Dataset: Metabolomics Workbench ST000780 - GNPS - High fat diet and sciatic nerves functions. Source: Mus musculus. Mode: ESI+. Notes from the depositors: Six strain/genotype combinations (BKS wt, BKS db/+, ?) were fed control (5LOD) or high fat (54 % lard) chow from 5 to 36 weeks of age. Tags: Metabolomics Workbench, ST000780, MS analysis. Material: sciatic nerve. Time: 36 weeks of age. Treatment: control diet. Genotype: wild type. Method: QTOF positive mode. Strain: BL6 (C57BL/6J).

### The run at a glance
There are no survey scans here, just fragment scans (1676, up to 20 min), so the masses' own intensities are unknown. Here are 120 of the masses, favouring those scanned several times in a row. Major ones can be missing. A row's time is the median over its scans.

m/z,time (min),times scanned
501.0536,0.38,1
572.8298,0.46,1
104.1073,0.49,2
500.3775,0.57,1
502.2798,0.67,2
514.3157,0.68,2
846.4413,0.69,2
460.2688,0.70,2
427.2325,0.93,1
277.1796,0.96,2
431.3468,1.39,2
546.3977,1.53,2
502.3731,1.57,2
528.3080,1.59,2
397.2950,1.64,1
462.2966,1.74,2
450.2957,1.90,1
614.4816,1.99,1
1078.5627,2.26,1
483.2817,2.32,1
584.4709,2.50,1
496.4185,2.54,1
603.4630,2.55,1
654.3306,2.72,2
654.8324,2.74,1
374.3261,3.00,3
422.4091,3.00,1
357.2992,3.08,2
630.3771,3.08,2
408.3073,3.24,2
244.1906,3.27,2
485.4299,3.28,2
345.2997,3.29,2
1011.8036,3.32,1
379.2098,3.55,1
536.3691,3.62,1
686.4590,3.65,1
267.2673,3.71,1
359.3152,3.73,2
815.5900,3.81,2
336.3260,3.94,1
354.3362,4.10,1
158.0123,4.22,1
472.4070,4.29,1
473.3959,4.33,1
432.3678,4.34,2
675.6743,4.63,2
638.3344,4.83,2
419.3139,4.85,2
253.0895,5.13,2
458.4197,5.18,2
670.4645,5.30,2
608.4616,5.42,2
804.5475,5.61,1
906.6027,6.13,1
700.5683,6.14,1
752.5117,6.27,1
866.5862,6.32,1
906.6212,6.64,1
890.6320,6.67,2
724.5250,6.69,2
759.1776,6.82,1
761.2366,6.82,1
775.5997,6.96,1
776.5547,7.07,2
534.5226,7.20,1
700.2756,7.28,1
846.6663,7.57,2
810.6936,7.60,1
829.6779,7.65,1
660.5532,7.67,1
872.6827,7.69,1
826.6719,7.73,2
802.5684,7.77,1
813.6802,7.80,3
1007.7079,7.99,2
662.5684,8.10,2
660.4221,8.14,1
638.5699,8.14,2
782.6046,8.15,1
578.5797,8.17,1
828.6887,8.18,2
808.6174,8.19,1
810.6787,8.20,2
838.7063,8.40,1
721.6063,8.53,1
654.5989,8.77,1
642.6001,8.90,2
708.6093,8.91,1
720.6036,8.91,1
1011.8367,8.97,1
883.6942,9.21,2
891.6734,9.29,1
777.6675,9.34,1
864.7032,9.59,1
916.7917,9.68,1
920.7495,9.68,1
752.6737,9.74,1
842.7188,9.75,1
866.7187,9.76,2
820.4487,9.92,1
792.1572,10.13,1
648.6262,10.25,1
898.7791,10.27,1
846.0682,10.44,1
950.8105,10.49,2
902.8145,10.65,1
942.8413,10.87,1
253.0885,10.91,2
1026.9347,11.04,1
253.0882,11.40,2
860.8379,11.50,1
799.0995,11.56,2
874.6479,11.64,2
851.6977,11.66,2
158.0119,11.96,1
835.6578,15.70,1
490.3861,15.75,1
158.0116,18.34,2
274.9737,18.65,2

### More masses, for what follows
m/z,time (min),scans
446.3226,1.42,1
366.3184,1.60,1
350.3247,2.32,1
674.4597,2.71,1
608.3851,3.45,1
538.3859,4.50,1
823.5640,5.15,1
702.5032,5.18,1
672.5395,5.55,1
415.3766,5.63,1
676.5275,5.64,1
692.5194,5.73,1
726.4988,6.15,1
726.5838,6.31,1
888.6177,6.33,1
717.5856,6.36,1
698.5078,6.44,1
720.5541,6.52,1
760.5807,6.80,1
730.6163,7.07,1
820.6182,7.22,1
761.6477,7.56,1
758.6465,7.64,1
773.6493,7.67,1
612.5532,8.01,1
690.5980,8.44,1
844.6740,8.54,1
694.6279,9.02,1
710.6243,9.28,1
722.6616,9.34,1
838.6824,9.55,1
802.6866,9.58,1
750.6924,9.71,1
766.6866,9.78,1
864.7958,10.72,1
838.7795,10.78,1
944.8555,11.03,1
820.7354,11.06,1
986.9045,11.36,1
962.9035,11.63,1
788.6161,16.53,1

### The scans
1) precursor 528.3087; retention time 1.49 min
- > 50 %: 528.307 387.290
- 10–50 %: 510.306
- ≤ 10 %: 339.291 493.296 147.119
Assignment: lysophosphatidylethanolamine; LPE 22:5; C27H46NO7P; [M+H]+.

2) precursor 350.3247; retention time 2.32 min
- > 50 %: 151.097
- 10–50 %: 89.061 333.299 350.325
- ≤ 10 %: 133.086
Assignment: Tentatively 2-[2-(2-tridecoxyethoxy)ethoxy]ethanol, CCCCCCCCCCCCCOCCOCCOCCO or a related isomer (C19H40O4, [M+NH4]+). Confidence 0.51. Class: Organooxygen compounds.

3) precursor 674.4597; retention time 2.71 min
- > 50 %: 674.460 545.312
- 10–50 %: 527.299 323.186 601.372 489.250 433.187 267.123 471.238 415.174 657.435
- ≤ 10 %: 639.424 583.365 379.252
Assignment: [M+NH4]+ of C39H60O8, probably CC(C)(C)c1cc(CCC(=O)OCC(CO)(CO)COC(=O)CCc2cc(C(C)(C)C)c(O)c(C(C)(C)C)c2)cc(C(C)(C)C)c1O. Confidence 0.71. Class: Benzene and substituted derivatives.
Chance of each structure for C39H60O8 [M+NH4]+: CC(C)(C)c1cc(CCC(=O)OCC(CO)(CO)COC(=O)CCc2cc(C(C)(C)C)c(O)c(C(C)(C)C)c2)cc(C(C)(C)C)c1O, p=71%; something else, p=29%

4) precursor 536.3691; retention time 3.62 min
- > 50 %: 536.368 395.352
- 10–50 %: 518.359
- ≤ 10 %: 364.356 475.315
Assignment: LPE 22:1, C27H54NO7P, [M+H]+; lysophosphatidylethanolamine by its class-specific fragments. Double-bond position and branching are not determined.

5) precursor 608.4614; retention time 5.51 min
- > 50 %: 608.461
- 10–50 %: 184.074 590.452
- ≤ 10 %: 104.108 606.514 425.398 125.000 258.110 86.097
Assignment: Level 3: LPC 24:0 | C32H66NO7P | [M+H]+. Branching and the place of the chain on the backbone are not determined.

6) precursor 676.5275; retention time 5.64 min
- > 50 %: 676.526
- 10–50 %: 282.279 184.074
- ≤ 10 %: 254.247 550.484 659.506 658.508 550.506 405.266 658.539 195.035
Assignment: Level 3: PC O-29:1 | C37H74NO7P | [M+H]+. Sum composition; the individual chains are not resolved.

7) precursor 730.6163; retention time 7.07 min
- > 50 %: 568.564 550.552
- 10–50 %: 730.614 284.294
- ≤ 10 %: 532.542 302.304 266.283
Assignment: Probably HexCer 36:0;O2, C42H83NO8, as [M+H]+. Confidence 0.81.

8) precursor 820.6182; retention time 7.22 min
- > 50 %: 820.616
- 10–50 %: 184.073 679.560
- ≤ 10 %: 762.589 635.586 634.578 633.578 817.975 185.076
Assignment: [M+H]+ of PC O-40:6, C48H86NO7P (rule-based lipid annotation).

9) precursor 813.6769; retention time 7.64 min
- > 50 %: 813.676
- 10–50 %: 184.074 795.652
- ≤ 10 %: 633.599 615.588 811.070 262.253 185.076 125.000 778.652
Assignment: Fragments are those of a sphingomyelin. Mass fits SM 42:2;O2, C47H93N2O6P, as [M+H]+. Only the total of carbons and double bonds is known.

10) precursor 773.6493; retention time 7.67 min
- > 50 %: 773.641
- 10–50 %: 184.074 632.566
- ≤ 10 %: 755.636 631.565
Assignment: SM 39:1;O2, C44H89N2O6P, [M+H]+; sphingomyelin by its class-specific fragments. Sum composition; the individual chains are not resolved.

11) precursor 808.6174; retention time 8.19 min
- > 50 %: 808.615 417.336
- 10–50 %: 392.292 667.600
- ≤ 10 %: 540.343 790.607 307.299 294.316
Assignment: Level 3: C47H86NO7P | [M+H]+ | PE O-42:5 or isomer. Class: ether phosphatidylethanolamine.

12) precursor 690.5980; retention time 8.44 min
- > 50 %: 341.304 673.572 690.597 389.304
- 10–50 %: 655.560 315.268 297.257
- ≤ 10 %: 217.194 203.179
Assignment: Fragments are those of a diacylglycerol. Mass fits DG 18:0_22:4, C43H76O5, as [M+NH4]+. Chain lengths come from the fragments; sn-positions and double-bond positions are open.

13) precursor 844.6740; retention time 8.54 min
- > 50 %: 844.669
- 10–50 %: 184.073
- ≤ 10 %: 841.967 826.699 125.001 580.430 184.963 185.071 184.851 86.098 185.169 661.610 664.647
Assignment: [M+H]+ of PC 40:1, C48H94NO8P (rule-based lipid annotation). Only the total of carbons and double bonds is known.

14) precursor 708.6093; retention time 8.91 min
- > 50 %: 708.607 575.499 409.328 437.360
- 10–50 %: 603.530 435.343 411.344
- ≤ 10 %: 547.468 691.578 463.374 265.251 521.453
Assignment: Level 3: TG 40:2 | C43H78O6 | [M+NH4]+.

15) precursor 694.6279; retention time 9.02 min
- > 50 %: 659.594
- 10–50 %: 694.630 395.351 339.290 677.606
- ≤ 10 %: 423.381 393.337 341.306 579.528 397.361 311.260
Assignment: diacylglycerol; DG 18:1_22:1; C43H80O5; [M+NH4]+. Double-bond positions are not determined.

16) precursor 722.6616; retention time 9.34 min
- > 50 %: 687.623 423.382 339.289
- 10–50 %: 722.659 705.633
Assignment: Fragments are those of a diacylglycerol. Mass fits DG 18:1_24:1, C45H84O5, as [M+NH4]+.

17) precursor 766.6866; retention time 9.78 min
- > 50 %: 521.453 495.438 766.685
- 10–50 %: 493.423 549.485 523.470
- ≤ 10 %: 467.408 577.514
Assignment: Level 3: TG 44:1 | C47H88O6 | [M+NH4]+.

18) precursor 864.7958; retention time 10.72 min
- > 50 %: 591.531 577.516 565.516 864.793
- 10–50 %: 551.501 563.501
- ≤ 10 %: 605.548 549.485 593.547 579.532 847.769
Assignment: [M+NH4]+ of TG 51:1, C54H102O6 (rule-based lipid annotation).

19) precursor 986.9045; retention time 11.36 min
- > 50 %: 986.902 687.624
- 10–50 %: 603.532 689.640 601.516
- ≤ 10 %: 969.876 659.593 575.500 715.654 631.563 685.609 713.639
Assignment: [M+NH4]+ of TG 60:3, C63H116O6 (rule-based lipid annotation). Sum composition; the individual chains are not resolved.

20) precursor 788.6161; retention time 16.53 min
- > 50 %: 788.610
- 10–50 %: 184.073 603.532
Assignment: Probably PC 36:1, C44H86NO8P, as [M+H]+. A better scan would help confirm this. Confidence 0.73.

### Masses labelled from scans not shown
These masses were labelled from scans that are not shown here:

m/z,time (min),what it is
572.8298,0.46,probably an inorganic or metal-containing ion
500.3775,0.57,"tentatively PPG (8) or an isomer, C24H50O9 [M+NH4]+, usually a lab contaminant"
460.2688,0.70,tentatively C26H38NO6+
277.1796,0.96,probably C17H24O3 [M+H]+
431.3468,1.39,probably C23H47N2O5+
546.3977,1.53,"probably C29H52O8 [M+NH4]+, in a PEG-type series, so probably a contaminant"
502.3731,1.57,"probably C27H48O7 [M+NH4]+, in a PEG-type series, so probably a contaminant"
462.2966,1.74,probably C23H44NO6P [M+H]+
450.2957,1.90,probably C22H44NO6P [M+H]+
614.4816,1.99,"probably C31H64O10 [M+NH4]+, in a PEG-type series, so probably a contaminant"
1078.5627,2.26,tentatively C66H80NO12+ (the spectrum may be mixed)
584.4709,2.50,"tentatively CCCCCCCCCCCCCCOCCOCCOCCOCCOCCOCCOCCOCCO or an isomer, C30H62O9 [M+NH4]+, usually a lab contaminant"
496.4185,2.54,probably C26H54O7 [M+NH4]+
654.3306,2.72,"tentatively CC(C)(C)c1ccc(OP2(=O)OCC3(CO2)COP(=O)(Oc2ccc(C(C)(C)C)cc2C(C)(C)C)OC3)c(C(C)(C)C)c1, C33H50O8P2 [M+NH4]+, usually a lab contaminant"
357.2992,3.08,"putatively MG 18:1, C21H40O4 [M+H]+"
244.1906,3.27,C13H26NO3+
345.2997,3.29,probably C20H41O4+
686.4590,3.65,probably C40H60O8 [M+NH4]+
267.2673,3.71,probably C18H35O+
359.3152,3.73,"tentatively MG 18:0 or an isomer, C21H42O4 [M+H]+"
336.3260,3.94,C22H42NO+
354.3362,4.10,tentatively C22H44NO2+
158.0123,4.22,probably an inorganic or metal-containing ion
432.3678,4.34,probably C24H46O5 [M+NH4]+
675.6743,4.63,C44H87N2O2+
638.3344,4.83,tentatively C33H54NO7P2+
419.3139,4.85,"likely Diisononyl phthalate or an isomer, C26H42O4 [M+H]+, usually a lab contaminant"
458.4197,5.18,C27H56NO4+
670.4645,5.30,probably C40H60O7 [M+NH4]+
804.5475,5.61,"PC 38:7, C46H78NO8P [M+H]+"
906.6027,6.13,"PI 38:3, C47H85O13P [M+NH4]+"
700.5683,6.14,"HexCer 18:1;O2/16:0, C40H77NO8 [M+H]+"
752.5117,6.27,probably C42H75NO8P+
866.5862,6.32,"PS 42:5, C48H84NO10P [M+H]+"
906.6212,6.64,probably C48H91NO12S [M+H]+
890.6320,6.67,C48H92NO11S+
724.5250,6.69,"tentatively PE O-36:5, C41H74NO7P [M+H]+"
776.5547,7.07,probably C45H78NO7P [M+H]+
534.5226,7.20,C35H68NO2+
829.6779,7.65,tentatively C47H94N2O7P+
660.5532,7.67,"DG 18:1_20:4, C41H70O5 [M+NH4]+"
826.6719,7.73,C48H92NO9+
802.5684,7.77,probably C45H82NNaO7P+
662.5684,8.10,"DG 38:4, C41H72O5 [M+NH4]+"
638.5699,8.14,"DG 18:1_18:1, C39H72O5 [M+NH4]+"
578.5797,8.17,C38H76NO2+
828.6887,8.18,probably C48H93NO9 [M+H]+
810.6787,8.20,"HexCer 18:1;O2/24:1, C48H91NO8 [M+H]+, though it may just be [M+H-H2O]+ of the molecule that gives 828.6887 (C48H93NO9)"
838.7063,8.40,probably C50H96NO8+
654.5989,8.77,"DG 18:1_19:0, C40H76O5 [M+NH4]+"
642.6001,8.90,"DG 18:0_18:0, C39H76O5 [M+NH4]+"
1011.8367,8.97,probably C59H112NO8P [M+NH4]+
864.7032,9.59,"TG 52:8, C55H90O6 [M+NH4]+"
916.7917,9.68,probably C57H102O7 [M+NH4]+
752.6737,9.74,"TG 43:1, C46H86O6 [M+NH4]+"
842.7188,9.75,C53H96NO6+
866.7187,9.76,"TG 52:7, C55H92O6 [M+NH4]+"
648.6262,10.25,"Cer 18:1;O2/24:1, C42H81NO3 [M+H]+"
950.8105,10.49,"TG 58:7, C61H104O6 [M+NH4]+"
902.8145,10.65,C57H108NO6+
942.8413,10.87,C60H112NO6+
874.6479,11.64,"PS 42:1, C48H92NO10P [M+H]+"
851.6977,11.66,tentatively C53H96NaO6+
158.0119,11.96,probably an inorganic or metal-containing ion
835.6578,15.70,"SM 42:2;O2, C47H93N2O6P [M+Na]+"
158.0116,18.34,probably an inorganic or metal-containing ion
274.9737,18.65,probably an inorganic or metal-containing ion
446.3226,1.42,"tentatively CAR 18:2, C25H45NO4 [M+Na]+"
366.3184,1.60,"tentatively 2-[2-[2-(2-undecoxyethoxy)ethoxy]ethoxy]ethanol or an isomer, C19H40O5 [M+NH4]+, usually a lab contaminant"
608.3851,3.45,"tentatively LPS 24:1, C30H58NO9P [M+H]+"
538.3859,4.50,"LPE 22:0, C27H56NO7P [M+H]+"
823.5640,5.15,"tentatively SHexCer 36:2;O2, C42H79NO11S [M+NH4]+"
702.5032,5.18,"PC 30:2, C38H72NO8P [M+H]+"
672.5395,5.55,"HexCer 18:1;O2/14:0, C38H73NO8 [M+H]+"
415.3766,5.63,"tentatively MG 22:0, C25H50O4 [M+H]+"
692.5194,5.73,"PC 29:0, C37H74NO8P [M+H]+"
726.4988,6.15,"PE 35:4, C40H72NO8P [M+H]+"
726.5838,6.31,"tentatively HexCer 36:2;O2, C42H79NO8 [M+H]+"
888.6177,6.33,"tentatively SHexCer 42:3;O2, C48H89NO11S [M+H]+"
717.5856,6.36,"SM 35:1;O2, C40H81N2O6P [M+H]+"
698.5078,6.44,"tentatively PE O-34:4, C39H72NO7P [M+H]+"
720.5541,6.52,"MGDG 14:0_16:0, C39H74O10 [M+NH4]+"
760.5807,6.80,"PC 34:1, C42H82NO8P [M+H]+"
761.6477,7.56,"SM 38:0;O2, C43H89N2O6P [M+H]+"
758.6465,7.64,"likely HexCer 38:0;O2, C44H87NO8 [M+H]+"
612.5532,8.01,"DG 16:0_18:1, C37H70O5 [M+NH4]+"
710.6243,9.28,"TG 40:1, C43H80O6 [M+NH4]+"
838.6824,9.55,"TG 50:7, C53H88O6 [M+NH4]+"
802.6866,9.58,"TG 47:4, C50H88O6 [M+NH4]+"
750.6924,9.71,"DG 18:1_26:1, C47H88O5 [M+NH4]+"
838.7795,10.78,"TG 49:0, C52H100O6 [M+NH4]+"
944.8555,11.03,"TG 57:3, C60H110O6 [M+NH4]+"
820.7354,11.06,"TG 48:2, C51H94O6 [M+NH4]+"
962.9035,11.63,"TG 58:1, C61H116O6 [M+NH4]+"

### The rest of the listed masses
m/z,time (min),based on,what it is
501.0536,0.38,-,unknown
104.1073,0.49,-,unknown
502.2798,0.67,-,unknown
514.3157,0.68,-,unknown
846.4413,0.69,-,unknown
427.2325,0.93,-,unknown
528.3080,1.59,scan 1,"LPE 22:5, C27H46NO7P [M+H]+"
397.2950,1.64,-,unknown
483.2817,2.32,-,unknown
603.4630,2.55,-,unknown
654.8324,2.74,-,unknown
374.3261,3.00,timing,probably [M+NH4]+ of the molecule that gives 357.2992 (putatively MG 18:1)
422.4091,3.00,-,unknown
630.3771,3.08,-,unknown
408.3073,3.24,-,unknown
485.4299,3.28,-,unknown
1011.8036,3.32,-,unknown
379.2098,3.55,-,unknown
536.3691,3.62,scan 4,"LPE 22:1, C27H54NO7P [M+H]+"
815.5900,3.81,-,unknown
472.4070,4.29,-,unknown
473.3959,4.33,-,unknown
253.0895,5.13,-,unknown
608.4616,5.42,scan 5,"LPC 24:0, C32H66NO7P [M+H]+"
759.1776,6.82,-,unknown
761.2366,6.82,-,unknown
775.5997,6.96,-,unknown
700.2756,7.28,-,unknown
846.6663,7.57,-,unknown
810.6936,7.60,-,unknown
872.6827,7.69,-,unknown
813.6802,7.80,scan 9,"SM 42:2;O2, C47H93N2O6P [M+H]+"
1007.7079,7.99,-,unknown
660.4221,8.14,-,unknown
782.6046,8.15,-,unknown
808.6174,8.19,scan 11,"tentatively PE O-42:5 or an isomer, C47H86NO7P [M+H]+"
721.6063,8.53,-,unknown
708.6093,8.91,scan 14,"TG 40:2, C43H78O6 [M+NH4]+"
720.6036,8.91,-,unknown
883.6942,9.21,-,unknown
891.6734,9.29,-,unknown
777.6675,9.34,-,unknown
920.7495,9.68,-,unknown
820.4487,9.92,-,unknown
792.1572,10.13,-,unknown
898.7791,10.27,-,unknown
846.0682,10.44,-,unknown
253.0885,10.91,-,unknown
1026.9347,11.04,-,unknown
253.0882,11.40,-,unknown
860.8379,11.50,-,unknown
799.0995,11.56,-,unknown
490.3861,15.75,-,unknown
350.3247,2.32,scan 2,"tentatively 2-[2-(2-tridecoxyethoxy)ethoxy]ethanol or an isomer, C19H40O4 [M+NH4]+, usually a lab contaminant"
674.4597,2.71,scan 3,"likely CC(C)(C)c1cc(CCC(=O)OCC(CO)(CO)COC(=O)CCc2cc(C(C)(C)C)c(O)c(C(C)(C)C)c2)cc(C(C)(C)C)c1O, C39H60O8 [M+NH4]+, usually a lab contaminant"
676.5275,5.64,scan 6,"PC O-29:1, C37H74NO7P [M+H]+"
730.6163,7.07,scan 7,"likely HexCer 36:0;O2, C42H83NO8 [M+H]+"
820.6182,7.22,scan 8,"PC O-40:6, C48H86NO7P [M+H]+"
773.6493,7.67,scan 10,"SM 39:1;O2, C44H89N2O6P [M+H]+"
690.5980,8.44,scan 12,"DG 18:0_22:4, C43H76O5 [M+NH4]+"
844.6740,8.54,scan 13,"PC 40:1, C48H94NO8P [M+H]+"
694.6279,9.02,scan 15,"DG 18:1_22:1, C43H80O5 [M+NH4]+"
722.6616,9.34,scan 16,"DG 18:1_24:1, C45H84O5 [M+NH4]+"
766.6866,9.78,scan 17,"TG 44:1, C47H88O6 [M+NH4]+"
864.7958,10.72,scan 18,"TG 51:1, C54H102O6 [M+NH4]+"
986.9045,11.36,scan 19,"TG 60:3, C63H116O6 [M+NH4]+"
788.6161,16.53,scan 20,"likely PC 36:1, C44H86NO8P [M+H]+"

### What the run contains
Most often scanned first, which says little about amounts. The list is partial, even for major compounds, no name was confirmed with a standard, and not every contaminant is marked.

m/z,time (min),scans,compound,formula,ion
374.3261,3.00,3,putatively MG 18:1,C21H40O4,probably [M+NH4]+
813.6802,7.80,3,SM 42:2;O2,C47H93N2O6P,[M+H]+
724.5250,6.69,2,tentatively PE O-36:5,C41H74NO7P,[M+H]+
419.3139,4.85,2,"likely Diisononyl phthalate or an isomer, usually a lab contaminant",C26H42O4,[M+H]+
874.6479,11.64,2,PS 42:1,C48H92NO10P,[M+H]+
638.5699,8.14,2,DG 18:1_18:1,C39H72O5,[M+NH4]+
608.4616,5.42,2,LPC 24:0,C32H66NO7P,[M+H]+
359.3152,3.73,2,tentatively MG 18:0 or an isomer,C21H42O4,[M+H]+
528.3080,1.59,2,LPE 22:5,C27H46NO7P,[M+H]+
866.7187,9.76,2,TG 52:7,C55H92O6,[M+NH4]+
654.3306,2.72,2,"tentatively CC(C)(C)c1ccc(OP2(=O)OCC3(CO2)COP(=O)(Oc2ccc(C(C)(C)C)cc2C(C)(C)C)OC3)c(C(C)(C)C)c1, usually a lab contaminant",C33H50O8P2,[M+NH4]+
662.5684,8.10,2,DG 38:4,C41H72O5,[M+NH4]+
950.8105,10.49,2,TG 58:7,C61H104O6,[M+NH4]+
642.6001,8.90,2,DG 18:0_18:0,C39H76O5,[M+NH4]+
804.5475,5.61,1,PC 38:7,C46H78NO8P,[M+H]+
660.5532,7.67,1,DG 18:1_20:4,C41H70O5,[M+NH4]+
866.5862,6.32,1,PS 42:5,C48H84NO10P,[M+H]+
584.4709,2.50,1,"tentatively CCCCCCCCCCCCCCOCCOCCOCCOCCOCCOCCOCCOCCO or an isomer, usually a lab contaminant",C30H62O9,[M+NH4]+
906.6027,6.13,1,PI 38:3,C47H85O13P,[M+NH4]+
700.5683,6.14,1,HexCer 18:1;O2/16:0,C40H77NO8,[M+H]+
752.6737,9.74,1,TG 43:1,C46H86O6,[M+NH4]+
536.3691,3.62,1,LPE 22:1,C27H54NO7P,[M+H]+
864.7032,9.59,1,TG 52:8,C55H90O6,[M+NH4]+
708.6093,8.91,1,TG 40:2,C43H78O6,[M+NH4]+
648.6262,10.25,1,Cer 18:1;O2/24:1,C42H81NO3,[M+H]+
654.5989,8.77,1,DG 18:1_19:0,C40H76O5,[M+NH4]+
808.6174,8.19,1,tentatively PE O-42:5 or an isomer,C47H86NO7P,[M+H]+
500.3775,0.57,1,"tentatively PPG (8) or an isomer, usually a lab contaminant",C24H50O9,[M+NH4]+
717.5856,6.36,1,SM 35:1;O2,C40H81N2O6P,[M+H]+
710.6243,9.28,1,TG 40:1,C43H80O6,[M+NH4]+
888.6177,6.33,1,tentatively SHexCer 42:3;O2,C48H89NO11S,[M+H]+
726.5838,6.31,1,tentatively HexCer 36:2;O2,C42H79NO8,[M+H]+
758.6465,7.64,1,likely HexCer 38:0;O2,C44H87NO8,[M+H]+
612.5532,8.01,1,DG 16:0_18:1,C37H70O5,[M+NH4]+
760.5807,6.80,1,PC 34:1,C42H82NO8P,[M+H]+
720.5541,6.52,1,MGDG 14:0_16:0,C39H74O10,[M+NH4]+
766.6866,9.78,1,TG 44:1,C47H88O6,[M+NH4]+
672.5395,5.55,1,HexCer 18:1;O2/14:0,C38H73NO8,[M+H]+
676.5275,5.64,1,PC O-29:1,C37H74NO7P,[M+H]+
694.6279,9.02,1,DG 18:1_22:1,C43H80O5,[M+NH4]+
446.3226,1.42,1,tentatively CAR 18:2,C25H45NO4,[M+Na]+
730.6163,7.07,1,likely HexCer 36:0;O2,C42H83NO8,[M+H]+
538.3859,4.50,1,LPE 22:0,C27H56NO7P,[M+H]+
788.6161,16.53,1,likely PC 36:1,C44H86NO8P,[M+H]+
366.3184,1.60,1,"tentatively 2-[2-[2-(2-undecoxyethoxy)ethoxy]ethoxy]ethanol or an isomer, usually a lab contaminant",C19H40O5,[M+NH4]+
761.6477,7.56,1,SM 38:0;O2,C43H89N2O6P,[M+H]+
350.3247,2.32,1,"tentatively 2-[2-(2-tridecoxyethoxy)ethoxy]ethanol or an isomer, usually a lab contaminant",C19H40O4,[M+NH4]+
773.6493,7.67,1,SM 39:1;O2,C44H89N2O6P,[M+H]+
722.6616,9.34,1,DG 18:1_24:1,C45H84O5,[M+NH4]+
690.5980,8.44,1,DG 18:0_22:4,C43H76O5,[M+NH4]+
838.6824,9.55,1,TG 50:7,C53H88O6,[M+NH4]+
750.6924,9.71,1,DG 18:1_26:1,C47H88O5,[M+NH4]+
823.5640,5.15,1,tentatively SHexCer 36:2;O2,C42H79NO11S,[M+NH4]+
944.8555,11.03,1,TG 57:3,C60H110O6,[M+NH4]+
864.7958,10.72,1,TG 51:1,C54H102O6,[M+NH4]+
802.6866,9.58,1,TG 47:4,C50H88O6,[M+NH4]+
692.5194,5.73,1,PC 29:0,C37H74NO8P,[M+H]+
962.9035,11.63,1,TG 58:1,C61H116O6,[M+NH4]+
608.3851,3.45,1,tentatively LPS 24:1,C30H58NO9P,[M+H]+
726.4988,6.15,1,PE 35:4,C40H72NO8P,[M+H]+
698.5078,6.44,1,tentatively PE O-34:4,C39H72NO7P,[M+H]+
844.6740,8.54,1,PC 40:1,C48H94NO8P,[M+H]+
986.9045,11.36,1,TG 60:3,C63H116O6,[M+NH4]+
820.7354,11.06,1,TG 48:2,C51H94O6,[M+NH4]+
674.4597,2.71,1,"likely CC(C)(C)c1cc(CCC(=O)OCC(CO)(CO)COC(=O)CCc2cc(C(C)(C)C)c(O)c(C(C)(C)C)c2)cc(C(C)(C)C)c1O, usually a lab contaminant",C39H60O8,[M+NH4]+
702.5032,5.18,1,PC 30:2,C38H72NO8P,[M+H]+
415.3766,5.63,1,tentatively MG 22:0,C25H50O4,[M+H]+
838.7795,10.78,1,TG 49:0,C52H100O6,[M+NH4]+
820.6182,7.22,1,PC O-40:6,C48H86NO7P,[M+H]+